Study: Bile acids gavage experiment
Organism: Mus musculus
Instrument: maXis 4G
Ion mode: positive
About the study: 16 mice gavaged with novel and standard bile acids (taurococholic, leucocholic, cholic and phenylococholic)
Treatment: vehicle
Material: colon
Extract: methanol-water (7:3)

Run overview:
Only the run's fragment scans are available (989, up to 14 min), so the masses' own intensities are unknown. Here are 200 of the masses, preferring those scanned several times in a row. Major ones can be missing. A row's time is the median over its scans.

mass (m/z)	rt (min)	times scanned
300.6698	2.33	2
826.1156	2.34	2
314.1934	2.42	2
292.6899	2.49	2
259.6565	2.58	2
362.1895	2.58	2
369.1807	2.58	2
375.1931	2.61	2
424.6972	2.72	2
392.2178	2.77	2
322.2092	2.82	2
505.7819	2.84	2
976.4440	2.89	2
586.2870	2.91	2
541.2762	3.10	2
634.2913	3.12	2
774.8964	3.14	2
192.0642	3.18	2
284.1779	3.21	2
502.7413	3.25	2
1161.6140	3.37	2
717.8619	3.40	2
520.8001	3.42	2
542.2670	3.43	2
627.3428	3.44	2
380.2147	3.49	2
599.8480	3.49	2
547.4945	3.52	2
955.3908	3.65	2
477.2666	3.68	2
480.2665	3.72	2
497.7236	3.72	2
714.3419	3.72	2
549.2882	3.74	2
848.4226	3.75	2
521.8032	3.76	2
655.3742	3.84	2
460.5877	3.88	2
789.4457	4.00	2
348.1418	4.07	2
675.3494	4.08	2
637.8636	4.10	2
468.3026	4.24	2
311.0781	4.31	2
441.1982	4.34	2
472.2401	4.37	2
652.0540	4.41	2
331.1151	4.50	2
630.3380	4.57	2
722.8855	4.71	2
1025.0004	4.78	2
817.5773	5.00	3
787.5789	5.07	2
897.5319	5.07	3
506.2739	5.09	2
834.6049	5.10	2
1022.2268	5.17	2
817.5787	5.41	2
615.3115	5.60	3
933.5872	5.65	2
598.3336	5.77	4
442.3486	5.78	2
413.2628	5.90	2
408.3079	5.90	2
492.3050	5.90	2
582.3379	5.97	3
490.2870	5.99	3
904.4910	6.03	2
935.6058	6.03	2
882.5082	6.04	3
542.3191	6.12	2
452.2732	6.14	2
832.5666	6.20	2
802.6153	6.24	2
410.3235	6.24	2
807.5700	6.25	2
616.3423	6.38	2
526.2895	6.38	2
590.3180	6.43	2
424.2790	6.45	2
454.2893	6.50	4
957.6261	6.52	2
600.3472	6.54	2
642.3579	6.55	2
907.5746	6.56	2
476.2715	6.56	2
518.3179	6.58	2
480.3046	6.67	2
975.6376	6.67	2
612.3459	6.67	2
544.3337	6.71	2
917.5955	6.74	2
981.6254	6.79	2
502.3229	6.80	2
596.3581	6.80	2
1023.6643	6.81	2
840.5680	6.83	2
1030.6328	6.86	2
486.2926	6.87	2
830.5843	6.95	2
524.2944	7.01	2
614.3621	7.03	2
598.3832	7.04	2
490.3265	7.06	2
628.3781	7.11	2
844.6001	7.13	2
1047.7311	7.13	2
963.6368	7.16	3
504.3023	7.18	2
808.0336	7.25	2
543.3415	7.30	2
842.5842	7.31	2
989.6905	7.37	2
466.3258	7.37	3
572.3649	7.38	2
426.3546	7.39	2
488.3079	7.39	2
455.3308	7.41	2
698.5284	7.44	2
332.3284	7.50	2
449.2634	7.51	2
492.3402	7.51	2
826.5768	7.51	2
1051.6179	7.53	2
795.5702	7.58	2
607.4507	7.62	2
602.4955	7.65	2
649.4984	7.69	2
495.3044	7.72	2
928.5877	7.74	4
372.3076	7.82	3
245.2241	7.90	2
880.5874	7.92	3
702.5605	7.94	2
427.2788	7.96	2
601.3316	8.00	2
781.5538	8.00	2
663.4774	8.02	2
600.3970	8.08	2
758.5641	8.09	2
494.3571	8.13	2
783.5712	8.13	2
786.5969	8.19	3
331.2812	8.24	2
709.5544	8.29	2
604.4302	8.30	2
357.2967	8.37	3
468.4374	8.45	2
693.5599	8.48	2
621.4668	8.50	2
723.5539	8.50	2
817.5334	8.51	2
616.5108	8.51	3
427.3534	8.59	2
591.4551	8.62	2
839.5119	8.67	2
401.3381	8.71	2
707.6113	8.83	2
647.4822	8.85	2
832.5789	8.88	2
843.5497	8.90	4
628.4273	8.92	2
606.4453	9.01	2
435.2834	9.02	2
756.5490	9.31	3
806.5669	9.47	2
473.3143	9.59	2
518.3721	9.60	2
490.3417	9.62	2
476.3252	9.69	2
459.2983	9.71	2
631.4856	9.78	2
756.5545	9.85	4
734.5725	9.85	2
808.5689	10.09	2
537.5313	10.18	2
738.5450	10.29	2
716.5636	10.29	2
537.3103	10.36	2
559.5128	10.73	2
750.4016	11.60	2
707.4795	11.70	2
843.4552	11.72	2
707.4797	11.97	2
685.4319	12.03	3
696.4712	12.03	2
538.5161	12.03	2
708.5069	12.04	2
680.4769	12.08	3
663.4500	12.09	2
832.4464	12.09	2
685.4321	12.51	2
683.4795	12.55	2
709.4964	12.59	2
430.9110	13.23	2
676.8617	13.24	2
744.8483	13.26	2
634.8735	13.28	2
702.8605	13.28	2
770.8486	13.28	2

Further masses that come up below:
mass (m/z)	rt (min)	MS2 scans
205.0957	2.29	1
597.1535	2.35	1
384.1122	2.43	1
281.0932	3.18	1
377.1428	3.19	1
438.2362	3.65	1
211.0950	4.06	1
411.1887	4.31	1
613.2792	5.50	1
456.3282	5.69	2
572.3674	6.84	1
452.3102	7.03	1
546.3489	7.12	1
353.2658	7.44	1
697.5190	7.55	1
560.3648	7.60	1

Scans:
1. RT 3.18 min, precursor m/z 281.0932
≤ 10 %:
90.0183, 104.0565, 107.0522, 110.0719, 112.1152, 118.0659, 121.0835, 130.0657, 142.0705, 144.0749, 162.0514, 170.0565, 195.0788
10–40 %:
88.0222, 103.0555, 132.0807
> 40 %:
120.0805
Tentatively 3-phenyl-2-(1,3-thiazolidine-4-carbonylamino)propanoic acid, O=C(O)C(Cc1ccccc1)NC(=O)C1CSCN1 or a related isomer (C13H16N2O3S, [M+H]+). Class: Carboxylic acids and derivatives. A better scan would help confirm this.
Peaks: 88.0222 C3H6NS+ (loss of C10H11NO3); 120.0805 C8H10N+ (loss of C5H7NO3S); 130.0657 C9H8N+ (loss of C4H9NO3S); 132.0807 C9H10N+ (loss of C4H7NO3S)

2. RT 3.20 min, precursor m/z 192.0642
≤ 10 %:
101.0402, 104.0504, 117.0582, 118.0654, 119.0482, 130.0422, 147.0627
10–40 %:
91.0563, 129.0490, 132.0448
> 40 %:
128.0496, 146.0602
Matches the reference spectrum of (2-oxo-2,3-dihydro-1H-indol-3-yl)acetic acid. Formula C10H9NO3, ion [M+H]+, structure c1cccc2c1NC(=O)C2CC(=O)O. Alternative with the same formula: 2-oxo-1,2,3,4-tetrahydroquinoline-4-carboxylic acid (O=C1CC(C(=O)O)c2ccccc2N1). Class: Organoheterocyclic compounds / Indoles and derivatives.
Peaks: 104.0504 C7H6N+ (loss of C3H4O3); 118.0654 C8H8N+ (loss of C2H2O3); 119.0482 C8H7O+ (loss of C2H3NO2); 128.0496 C9H6N+ (loss of CH2O2 + H2O); 132.0448 C8H6NO+ (loss of C2H4O2); 146.0602 C9H8NO+ (loss of CH2O2)

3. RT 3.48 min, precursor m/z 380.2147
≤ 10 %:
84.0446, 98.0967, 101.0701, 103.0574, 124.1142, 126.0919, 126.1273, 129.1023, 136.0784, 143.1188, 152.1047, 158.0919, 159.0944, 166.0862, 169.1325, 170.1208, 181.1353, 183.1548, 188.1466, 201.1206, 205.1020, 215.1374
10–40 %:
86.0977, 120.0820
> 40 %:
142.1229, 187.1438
Tentatively Thr-Ile-Phe, CCC(C)C(NC(=O)C(N)C(C)O)C(=O)NC(Cc1ccccc1)C(=O)O or a related isomer (C19H29N3O5, [M+H]+). Class: Polypeptides.
Possible structures for C19H29N3O5 [M+H]+ (probability): Thr-Ile-Phe, CCC(C)C(NC(=O)C(N)C(C)O)C(=O)NC(Cc1ccccc1)C(=O)O 0.08; Ile-Thr-Phe, CCC(C)C(N)C(=O)NC(C(=O)NC(Cc1ccccc1)C(=O)O)C(C)O 0.05; Leu-Thr-Phe, CC(C)CC(N)C(=O)NC(C(=O)NC(Cc1ccccc1)C(=O)O)C(C)O 0.04; Thr-Leu-Phe, CC(C)CC(NC(=O)C(N)C(C)O)C(=O)NC(Cc1ccccc1)C(=O)O 0.04; something else 0.79
Peaks: 101.0701 C4H9N2O+; 126.0919 C7H12NO+; 126.1273 C8H16N+; 129.1023 C6H13N2O+; 142.1229 C8H16NO+; 143.1188 C7H15N2O+; 187.1438 C9H19N2O2+ (loss of C10H11NO3)

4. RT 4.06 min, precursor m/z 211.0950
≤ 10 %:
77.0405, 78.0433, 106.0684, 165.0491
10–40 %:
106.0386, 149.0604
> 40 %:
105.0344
[M+H]+ of C11H14O4, probably 2-(2-Hydroxyethoxy)ethyl benzoate, O=C(OCCOCCO)c1ccccc1. Class: Benzene and substituted derivatives. A better scan would help confirm this.
Possible structures for C11H14O4 [M+H]+ (probability): 2-(2-Hydroxyethoxy)ethyl benzoate, O=C(OCCOCCO)c1ccccc1 0.71; something else 0.29
Peaks: 105.0344 C7H5O+ benzoyl; 149.0604 C9H9O2+ (loss of C2H6O2)

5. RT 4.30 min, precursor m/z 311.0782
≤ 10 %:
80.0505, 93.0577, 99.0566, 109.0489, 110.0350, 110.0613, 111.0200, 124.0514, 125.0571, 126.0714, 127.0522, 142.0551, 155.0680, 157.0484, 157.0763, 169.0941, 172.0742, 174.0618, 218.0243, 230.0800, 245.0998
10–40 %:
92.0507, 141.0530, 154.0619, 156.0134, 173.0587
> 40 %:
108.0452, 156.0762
[M+H]+ of Sulfadimethoxine (C12H14N4O4S); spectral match. COc1cc(NS(=O)(=O)c2ccc(N)cc2)nc(OC)n1 Could also be Sulfadoxine (COc1ncnc(NS(=O)(=O)c2ccc(N)cc2)c1OC).
Peaks: 108.0452 C6H6NO+; 124.0514 C5H6N3O+ (loss of C7H9NO3S); 141.0530 C5H7N3O2+•; 154.0619 C6H8N3O2+ (loss of C6H7NO2S); 156.0762 C6H10N3O2+ (loss of C6H5NO2S); 173.0587 C9H7N3O+•

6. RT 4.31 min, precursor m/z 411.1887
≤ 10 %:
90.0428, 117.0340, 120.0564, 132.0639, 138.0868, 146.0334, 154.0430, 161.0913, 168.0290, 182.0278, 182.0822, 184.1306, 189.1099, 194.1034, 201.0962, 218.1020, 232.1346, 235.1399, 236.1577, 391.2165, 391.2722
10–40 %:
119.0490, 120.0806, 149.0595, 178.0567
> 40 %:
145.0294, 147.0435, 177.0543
[M+H]+ of C23H26N2O5, probably COc1cc(C=CC(=O)NCCCCNC(=O)C=Cc2ccc(O)cc2)ccc1O. Class: Cinnamic acids and derivatives.
Possible structures for C23H26N2O5 [M+H]+ (probability): COc1cc(C=CC(=O)NCCCCNC(=O)C=Cc2ccc(O)cc2)ccc1O 0.75; something else 0.25
Peaks: 117.0340 C8H5O+; 119.0490 C8H7O+; 120.0806 C8H10N+; 145.0294 C9H5O2+; 147.0435 C9H7O2+ coumaroyl acylium; 149.0595 C9H9O2+; 161.0913 C6H13N2O3+; 168.0290 C7H6NO4+; 177.0543 C10H9O3+ feruloyl acylium; 182.0822 C9H12NO3+; 218.1020 C9H16NO5+ (loss of C14H11N)

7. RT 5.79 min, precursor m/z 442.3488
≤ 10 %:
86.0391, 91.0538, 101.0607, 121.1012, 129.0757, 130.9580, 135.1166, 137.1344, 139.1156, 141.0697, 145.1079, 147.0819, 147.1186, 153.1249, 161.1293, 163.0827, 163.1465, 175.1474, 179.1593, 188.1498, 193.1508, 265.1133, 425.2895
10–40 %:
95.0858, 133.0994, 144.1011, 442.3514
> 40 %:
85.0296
Level 3: CAR 18:1;O | C25H47NO5 | [M+H]+.
Peaks: 95.0858 C7H11+; 135.1166 C10H15+; 141.0697 C11H9+; 144.1011 C7H14NO2+; 175.1474 C13H19+; 442.3514 C25H48NO5+ (precursor)

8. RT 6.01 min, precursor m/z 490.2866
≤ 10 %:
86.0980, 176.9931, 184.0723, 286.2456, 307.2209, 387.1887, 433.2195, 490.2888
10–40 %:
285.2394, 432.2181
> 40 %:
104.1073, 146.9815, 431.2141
[M+Na]+ of LPC 14:0, C22H46NO7P; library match, given at the level the spectrum supports.
Peaks: 104.1073 C5H14NO+; 146.9815 C2H5NaO4P+; 387.1887 C17H33NaO6P+ (loss of C5H13NO); 490.2888 C22H46NNaO7P+ (precursor)

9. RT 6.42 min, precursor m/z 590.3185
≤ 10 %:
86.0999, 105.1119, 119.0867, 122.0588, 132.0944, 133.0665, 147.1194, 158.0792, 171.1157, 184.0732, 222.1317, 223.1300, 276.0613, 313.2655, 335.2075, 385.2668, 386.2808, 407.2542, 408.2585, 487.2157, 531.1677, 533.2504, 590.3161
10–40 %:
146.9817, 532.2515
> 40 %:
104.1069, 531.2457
A weak lead: LPC 22:6, C30H50NO7P, [M+Na]+.
Peaks: 104.1069 C5H14NO+; 146.9817 C2H5NaO4P+; 531.2457 C27H41NaO7P+ (loss of C3H9N); 590.3161 C30H50NNaO7P+ (precursor)

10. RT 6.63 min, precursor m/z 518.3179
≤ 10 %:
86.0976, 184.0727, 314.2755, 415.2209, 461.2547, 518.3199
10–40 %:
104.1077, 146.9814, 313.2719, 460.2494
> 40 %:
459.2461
Tentative: LPC 16:0 (C24H50NO7P, [M+Na]+).
Peaks: 104.1077 C5H14NO+; 146.9814 C2H5NaO4P+; 415.2209 C19H37NaO6P+ (loss of C5H13NO); 459.2461 C21H41NaO7P+ (loss of C3H9N); 518.3199 C24H50NNaO7P+ (precursor)

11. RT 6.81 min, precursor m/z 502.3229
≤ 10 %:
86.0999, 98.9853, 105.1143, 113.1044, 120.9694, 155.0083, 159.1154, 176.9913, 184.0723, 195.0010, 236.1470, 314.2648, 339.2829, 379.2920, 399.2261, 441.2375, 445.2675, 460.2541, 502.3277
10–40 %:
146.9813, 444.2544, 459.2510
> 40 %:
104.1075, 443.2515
C24H50NO6P, [M+Na]+: LPC O-16:1 or an isomer (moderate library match). Compound class: ether lysophosphatidylcholine.
Peaks: 104.1075 C5H14NO+; 146.9813 C2H5NaO4P+; 399.2261 C19H37NaO5P+ (loss of C5H13NO); 443.2515 C21H41NaO6P+ (loss of C3H9N); 445.2675 C21H43NaO6P+ (loss of C3H7N); 502.3277 C24H50NNaO6P+ (precursor)

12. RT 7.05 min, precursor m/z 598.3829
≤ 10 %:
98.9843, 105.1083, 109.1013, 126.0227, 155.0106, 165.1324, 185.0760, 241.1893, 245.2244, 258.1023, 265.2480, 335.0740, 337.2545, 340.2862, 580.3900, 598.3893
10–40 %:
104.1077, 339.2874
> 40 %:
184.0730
Level 3: LPC 24:5 | C32H56NO7P | [M+H]+.
Peaks: 104.1077 C5H14NO+; 184.0730 C5H15NO4P+; 598.3893 C32H57NO7P+ (precursor)

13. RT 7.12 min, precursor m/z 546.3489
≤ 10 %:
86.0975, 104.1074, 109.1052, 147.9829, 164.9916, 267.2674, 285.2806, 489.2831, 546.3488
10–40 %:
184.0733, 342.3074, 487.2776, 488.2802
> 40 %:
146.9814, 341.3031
Probably LPC 18:0, C26H54NO7P, as [M+Na]+. A better scan would help confirm this.
Peaks: 104.1074 C5H14NO+; 146.9814 C2H5NaO4P+; 487.2776 C23H45NaO7P+ (loss of C3H9N); 546.3488 C26H54NNaO7P+ (precursor)

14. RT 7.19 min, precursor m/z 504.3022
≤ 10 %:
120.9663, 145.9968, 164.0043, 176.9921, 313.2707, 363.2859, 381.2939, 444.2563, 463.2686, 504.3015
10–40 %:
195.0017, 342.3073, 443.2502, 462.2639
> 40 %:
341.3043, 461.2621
LPE 18:0, C23H48NO7P, [M+Na]+ (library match).
Peaks: 145.9968 C2H6NNaO3P+; 176.9921 C3H7NaO5P+; 341.3043 C21H41O3+ (loss of C2H7NNaO4P); 363.2859 C21H40NaO3+ (loss of C2H8NO4P); 461.2621 C21H43NaO7P+ (loss of C2H5N); 504.3015 C23H48NNaO7P+ (precursor)

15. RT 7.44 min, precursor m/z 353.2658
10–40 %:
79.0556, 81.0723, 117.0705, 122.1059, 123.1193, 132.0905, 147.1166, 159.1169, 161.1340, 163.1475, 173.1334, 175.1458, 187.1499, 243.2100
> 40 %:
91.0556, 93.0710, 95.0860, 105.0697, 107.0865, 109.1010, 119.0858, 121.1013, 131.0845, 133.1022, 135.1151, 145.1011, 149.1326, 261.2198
Probably MG 18:3, C21H36O4, as [M+H]+.
Peaks: 95.0860 C7H11+; 105.0697 C8H9+; 107.0865 C8H11+; 109.1010 C8H13+; 117.0705 C9H9+; 119.0858 C9H11+; 121.1013 C9H13+; 145.1011 C11H13+; 147.1166 C11H15+; 149.1326 C11H17+; 159.1169 C12H15+; 163.1475 C12H19+ (loss of C9H18O4); 173.1334 C13H17+; 243.2100 C18H27+

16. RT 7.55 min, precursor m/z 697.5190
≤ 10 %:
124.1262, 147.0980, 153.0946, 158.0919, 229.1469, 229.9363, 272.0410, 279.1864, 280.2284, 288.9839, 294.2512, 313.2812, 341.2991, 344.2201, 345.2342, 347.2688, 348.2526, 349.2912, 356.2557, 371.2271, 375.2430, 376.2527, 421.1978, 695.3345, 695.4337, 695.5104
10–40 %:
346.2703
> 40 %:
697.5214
A weak lead: SM 32:1;O2, C37H75N2O6P, [M+Na]+. This ion alone may not settle the call.
Peaks: 280.2284 C17H30NO2+; 346.2703 C20H37NNaO2+; 697.5214 C37H75N2NaO6P+ (precursor)

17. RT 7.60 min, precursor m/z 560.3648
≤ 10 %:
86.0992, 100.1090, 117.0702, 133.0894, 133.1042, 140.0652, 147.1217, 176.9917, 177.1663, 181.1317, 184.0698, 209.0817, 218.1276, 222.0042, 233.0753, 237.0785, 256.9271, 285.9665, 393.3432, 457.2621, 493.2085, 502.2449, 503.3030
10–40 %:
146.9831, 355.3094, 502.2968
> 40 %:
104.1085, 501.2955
A weak lead: LPC 19:0, C27H56NO7P, [M+Na]+.

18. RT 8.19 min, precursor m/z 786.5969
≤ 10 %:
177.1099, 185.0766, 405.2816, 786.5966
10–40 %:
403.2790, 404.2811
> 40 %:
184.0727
Lipid: PC 36:2 (C44H84NO8P, [M+H]+).
Peaks: 184.0727 C5H15NO4P+; 786.5966 C44H85NO8P+ (precursor)

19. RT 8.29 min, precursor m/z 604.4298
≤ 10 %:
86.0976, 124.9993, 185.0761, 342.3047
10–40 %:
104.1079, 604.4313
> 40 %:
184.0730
lysophosphatidylcholine; LPC 24:2; C32H62NO7P; [M+H]+.
Peaks: 104.1079 C5H14NO+; 184.0730 C5H15NO4P+; 604.4313 C32H63NO7P+ (precursor)

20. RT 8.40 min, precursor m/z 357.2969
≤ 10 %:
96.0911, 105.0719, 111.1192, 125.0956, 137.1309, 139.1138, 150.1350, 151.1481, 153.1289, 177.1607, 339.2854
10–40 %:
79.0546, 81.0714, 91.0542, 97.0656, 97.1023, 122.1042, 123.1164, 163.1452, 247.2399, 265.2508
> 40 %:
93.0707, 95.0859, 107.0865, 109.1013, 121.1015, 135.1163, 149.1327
Level 3: C21H40O4 | [M+H]+ | MG 18:1 or isomer. Belongs to monoacylglycerol.
Peaks: 93.0707 C7H9+; 95.0859 C7H11+; 97.0656 C6H9O+; 107.0865 C8H11+; 109.1013 C8H13+; 121.1015 C9H13+; 123.1164 C9H15+; 125.0956 C8H13O+; 135.1163 C10H15+; 149.1327 C11H17+; 151.1481 C11H19+

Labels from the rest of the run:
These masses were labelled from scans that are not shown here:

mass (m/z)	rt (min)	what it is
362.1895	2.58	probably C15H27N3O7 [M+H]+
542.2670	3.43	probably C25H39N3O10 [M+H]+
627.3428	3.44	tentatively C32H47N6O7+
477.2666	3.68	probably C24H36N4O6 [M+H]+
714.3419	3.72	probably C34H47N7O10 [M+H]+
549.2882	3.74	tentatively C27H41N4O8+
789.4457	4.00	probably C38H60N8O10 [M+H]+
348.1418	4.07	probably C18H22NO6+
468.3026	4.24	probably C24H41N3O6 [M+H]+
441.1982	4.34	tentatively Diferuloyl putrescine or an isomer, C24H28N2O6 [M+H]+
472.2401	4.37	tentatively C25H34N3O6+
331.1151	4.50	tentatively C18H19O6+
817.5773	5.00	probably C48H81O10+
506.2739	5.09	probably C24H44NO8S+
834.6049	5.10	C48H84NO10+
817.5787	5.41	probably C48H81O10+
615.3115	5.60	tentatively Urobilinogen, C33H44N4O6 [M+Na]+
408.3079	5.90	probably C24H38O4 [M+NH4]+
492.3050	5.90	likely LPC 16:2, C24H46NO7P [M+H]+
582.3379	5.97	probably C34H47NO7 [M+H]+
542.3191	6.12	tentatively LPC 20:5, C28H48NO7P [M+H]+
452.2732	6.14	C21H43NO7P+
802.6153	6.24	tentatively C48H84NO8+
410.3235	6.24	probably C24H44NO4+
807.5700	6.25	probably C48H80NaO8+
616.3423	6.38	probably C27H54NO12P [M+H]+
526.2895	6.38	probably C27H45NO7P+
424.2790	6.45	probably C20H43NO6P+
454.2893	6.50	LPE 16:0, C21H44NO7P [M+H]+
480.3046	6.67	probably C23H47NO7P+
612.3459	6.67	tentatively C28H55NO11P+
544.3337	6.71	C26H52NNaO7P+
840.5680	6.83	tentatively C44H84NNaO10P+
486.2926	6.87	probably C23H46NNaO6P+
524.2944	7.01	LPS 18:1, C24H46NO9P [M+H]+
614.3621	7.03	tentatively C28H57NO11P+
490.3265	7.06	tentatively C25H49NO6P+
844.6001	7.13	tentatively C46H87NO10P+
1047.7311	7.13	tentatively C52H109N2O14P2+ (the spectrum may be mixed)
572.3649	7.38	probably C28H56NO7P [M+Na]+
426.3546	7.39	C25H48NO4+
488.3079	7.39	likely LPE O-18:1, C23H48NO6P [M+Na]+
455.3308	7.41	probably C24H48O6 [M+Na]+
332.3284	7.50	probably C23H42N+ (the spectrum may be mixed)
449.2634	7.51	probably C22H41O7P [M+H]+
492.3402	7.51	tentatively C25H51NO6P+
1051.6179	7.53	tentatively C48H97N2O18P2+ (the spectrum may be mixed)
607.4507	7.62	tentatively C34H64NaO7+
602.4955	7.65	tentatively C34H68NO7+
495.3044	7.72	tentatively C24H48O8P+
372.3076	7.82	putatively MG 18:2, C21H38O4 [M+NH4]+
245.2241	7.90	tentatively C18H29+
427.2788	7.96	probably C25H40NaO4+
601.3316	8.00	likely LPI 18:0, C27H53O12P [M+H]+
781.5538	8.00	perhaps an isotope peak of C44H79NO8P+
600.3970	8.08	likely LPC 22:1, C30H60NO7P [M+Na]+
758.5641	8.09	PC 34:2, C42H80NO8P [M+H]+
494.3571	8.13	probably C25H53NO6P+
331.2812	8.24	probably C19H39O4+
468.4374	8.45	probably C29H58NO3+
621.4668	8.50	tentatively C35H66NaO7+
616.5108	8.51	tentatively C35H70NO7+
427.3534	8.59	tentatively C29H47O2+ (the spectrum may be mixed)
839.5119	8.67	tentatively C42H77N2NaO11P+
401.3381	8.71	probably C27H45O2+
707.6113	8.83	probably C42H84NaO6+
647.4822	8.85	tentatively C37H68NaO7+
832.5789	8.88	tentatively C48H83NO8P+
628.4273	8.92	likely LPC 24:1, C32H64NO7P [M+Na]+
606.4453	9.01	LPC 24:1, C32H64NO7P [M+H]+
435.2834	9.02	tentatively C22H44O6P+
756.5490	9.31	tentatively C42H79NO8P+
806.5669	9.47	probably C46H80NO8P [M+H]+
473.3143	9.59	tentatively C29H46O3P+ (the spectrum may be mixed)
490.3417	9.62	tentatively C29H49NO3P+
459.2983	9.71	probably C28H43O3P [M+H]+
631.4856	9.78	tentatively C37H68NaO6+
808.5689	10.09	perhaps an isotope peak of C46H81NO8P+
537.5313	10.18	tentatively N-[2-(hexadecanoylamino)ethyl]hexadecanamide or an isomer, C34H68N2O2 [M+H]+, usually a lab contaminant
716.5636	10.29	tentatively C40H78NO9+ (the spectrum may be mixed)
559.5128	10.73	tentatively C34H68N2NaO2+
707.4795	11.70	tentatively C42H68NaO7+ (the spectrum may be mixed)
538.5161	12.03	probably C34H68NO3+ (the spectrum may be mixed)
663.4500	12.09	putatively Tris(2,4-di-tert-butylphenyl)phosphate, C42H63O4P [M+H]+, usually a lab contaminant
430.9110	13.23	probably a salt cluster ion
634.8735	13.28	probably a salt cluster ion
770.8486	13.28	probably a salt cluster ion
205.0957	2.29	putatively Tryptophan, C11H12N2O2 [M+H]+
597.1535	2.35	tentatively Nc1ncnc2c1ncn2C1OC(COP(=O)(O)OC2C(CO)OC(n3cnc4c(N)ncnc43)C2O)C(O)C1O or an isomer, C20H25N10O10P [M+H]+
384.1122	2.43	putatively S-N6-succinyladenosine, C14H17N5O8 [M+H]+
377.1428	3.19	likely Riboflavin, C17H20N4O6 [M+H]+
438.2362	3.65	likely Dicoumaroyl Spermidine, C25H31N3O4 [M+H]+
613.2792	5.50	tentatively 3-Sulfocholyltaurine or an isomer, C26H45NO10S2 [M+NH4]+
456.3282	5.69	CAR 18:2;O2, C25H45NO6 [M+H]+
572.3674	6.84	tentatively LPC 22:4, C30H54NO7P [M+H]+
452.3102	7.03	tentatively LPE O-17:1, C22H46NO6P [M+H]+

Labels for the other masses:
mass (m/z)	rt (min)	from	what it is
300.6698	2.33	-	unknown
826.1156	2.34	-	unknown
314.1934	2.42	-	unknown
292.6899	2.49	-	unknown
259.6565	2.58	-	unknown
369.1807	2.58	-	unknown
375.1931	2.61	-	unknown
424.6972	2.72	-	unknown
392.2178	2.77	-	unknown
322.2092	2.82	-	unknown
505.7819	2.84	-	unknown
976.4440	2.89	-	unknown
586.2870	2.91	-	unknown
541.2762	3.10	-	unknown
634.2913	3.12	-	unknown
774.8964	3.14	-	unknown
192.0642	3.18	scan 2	putatively (2-oxo-2,3-dihydro-1H-indol-3-yl)acetic acid or an isomer, C10H9NO3 [M+H]+
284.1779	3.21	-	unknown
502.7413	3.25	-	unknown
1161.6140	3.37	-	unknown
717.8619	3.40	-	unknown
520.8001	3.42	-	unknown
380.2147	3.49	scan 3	tentatively Thr-Ile-Phe or an isomer, C19H29N3O5 [M+H]+
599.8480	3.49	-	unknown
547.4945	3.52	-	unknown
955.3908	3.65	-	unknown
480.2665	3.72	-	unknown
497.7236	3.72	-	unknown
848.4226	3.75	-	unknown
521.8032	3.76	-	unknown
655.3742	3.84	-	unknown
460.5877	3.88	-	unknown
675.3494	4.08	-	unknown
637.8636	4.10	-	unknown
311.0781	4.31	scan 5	putatively Sulfadimethoxine or an isomer, C12H14N4O4S [M+H]+, often an added standard
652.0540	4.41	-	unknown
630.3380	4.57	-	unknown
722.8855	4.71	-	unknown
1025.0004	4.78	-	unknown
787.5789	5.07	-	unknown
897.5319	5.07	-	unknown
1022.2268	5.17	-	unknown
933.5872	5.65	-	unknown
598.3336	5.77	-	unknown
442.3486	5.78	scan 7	CAR 18:1;O, C25H47NO5 [M+H]+
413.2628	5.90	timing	probably [M+Na]+ of the molecule that gives 408.3079 (C24H38O4)
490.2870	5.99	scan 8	putatively LPC 14:0, C22H46NO7P [M+Na]+
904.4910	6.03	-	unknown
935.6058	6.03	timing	probably [2M+H]+ of the molecule that gives 490.2870 (putatively LPC 14:0)
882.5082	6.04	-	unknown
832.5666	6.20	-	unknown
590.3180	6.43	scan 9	tentatively LPC 22:6, C30H50NO7P [M+Na]+
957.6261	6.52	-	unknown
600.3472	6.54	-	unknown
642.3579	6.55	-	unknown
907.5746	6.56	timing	probably [2M+H]+ of the molecule that gives 454.2893 (LPE 16:0)
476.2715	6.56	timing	probably [M+Na]+ of the molecule that gives 454.2893 (LPE 16:0)
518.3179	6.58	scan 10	tentatively LPC 16:0 or an isomer, C24H50NO7P [M+Na]+
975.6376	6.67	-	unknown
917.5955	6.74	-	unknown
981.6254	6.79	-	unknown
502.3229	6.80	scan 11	tentatively LPC O-16:1 or an isomer, C24H50NO6P [M+Na]+
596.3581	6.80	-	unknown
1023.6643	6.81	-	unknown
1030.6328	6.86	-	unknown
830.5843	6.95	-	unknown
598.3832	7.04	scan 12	LPC 24:5, C32H56NO7P [M+H]+
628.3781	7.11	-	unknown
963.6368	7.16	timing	probably [2M+H]+ of the molecule that gives 504.3023 (putatively LPE 18:0)
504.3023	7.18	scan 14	putatively LPE 18:0, C23H48NO7P [M+Na]+
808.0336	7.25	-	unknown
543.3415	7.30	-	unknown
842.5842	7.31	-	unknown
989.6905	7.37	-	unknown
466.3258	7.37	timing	probably [M+H]+ of the molecule that gives 488.3079 (likely LPE O-18:1)
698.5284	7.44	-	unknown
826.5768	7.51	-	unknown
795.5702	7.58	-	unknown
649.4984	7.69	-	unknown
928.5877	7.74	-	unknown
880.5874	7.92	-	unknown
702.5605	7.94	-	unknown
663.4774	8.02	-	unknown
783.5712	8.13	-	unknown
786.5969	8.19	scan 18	PC 36:2, C44H84NO8P [M+H]+
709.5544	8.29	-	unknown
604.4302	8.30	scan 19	LPC 24:2, C32H62NO7P [M+H]+
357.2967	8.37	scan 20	tentatively MG 18:1 or an isomer, C21H40O4 [M+H]+
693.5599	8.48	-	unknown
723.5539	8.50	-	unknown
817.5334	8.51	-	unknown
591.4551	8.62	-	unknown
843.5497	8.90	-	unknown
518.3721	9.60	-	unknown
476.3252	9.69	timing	probably [M+NH4]+ of the molecule that gives 459.2983 (C28H43O3P)
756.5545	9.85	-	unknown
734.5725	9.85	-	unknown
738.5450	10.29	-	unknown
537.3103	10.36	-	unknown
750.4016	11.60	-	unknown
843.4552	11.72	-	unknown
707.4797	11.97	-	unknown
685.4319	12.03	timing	probably [M+Na]+ of the molecule that gives 663.4500 (putatively Tris(2,4-di-tert-butylphenyl)phosphate), usually a lab contaminant
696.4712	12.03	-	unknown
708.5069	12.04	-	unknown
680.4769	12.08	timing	probably [M+NH4]+ of the molecule that gives 663.4500 (putatively Tris(2,4-di-tert-butylphenyl)phosphate), usually a lab contaminant
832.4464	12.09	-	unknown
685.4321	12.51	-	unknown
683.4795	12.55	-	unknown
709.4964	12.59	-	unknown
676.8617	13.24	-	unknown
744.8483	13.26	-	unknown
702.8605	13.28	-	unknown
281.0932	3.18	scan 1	tentatively 3-phenyl-2-(1,3-thiazolidine-4-carbonylamino)propanoic acid or an isomer, C13H16N2O3S [M+H]+
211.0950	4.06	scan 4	likely 2-(2-Hydroxyethoxy)ethyl benzoate, C11H14O4 [M+H]+, usually a lab contaminant
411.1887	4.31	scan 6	likely COc1cc(C=CC(=O)NCCCCNC(=O)C=Cc2ccc(O)cc2)ccc1O, C23H26N2O5 [M+H]+
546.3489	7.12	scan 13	likely LPC 18:0, C26H54NO7P [M+Na]+
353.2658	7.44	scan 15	likely MG 18:3, C21H36O4 [M+H]+
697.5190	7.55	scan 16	tentatively SM 32:1;O2, C37H75N2O6P [M+Na]+
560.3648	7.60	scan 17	tentatively LPC 19:0, C27H56NO7P [M+Na]+

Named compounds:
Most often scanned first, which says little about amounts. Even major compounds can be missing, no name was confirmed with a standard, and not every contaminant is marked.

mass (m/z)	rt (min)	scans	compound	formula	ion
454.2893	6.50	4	LPE 16:0	C21H44NO7P	[M+H]+
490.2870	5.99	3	putatively LPC 14:0	C22H46NO7P	[M+Na]+
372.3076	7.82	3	putatively MG 18:2	C21H38O4	[M+NH4]+
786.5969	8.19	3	PC 36:2	C44H84NO8P	[M+H]+
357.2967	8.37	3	tentatively MG 18:1 or an isomer	C21H40O4	[M+H]+
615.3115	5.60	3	tentatively Urobilinogen	C33H44N4O6	[M+Na]+
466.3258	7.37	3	likely LPE O-18:1	C23H48NO6P	probably [M+H]+
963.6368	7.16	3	putatively LPE 18:0	C23H48NO7P	probably [2M+H]+
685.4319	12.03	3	putatively Tris(2,4-di-tert-butylphenyl)phosphate, usually a lab contaminant	C42H63O4P	probably [M+Na]+
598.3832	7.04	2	LPC 24:5	C32H56NO7P	[M+H]+
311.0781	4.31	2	putatively Sulfadimethoxine or an isomer, often an added standard	C12H14N4O4S	[M+H]+
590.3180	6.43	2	tentatively LPC 22:6	C30H50NO7P	[M+Na]+
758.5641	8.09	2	PC 34:2	C42H80NO8P	[M+H]+
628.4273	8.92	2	likely LPC 24:1	C32H64NO7P	[M+Na]+
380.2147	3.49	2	tentatively Thr-Ile-Phe or an isomer	C19H29N3O5	[M+H]+
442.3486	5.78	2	CAR 18:1;O	C25H47NO5	[M+H]+
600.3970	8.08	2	likely LPC 22:1	C30H60NO7P	[M+Na]+
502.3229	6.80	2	tentatively LPC O-16:1 or an isomer	C24H50NO6P	[M+Na]+
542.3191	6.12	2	tentatively LPC 20:5	C28H48NO7P	[M+H]+
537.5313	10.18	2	tentatively N-[2-(hexadecanoylamino)ethyl]hexadecanamide or an isomer, usually a lab contaminant	C34H68N2O2	[M+H]+
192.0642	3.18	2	putatively (2-oxo-2,3-dihydro-1H-indol-3-yl)acetic acid or an isomer	C10H9NO3	[M+H]+
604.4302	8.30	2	LPC 24:2	C32H62NO7P	[M+H]+
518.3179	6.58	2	tentatively LPC 16:0 or an isomer	C24H50NO7P	[M+Na]+
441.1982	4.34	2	tentatively Diferuloyl putrescine or an isomer	C24H28N2O6	[M+H]+
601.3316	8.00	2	likely LPI 18:0	C27H53O12P	[M+H]+
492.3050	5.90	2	likely LPC 16:2	C24H46NO7P	[M+H]+
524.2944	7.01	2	LPS 18:1	C24H46NO9P	[M+H]+
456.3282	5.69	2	CAR 18:2;O2	C25H45NO6	[M+H]+
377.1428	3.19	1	likely Riboflavin	C17H20N4O6	[M+H]+
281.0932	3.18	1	tentatively 3-phenyl-2-(1,3-thiazolidine-4-carbonylamino)propanoic acid or an isomer	C13H16N2O3S	[M+H]+
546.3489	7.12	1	likely LPC 18:0	C26H54NO7P	[M+Na]+
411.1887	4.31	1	likely COc1cc(C=CC(=O)NCCCCNC(=O)C=Cc2ccc(O)cc2)ccc1O	C23H26N2O5	[M+H]+
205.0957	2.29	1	putatively Tryptophan	C11H12N2O2	[M+H]+
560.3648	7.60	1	tentatively LPC 19:0	C27H56NO7P	[M+Na]+
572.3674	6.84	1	tentatively LPC 22:4	C30H54NO7P	[M+H]+
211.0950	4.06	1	likely 2-(2-Hydroxyethoxy)ethyl benzoate, usually a lab contaminant	C11H14O4	[M+H]+
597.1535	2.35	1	tentatively Nc1ncnc2c1ncn2C1OC(COP(=O)(O)OC2C(CO)OC(n3cnc4c(N)ncnc43)C2O)C(O)C1O or an isomer	C20H25N10O10P	[M+H]+
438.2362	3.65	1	likely Dicoumaroyl Spermidine	C25H31N3O4	[M+H]+
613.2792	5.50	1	tentatively 3-Sulfocholyltaurine or an isomer	C26H45NO10S2	[M+NH4]+
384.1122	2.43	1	putatively S-N6-succinyladenosine	C14H17N5O8	[M+H]+
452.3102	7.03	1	tentatively LPE O-17:1	C22H46NO6P	[M+H]+
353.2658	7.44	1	likely MG 18:3	C21H36O4	[M+H]+
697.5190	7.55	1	tentatively SM 32:1;O2	C37H75N2O6P	[M+Na]+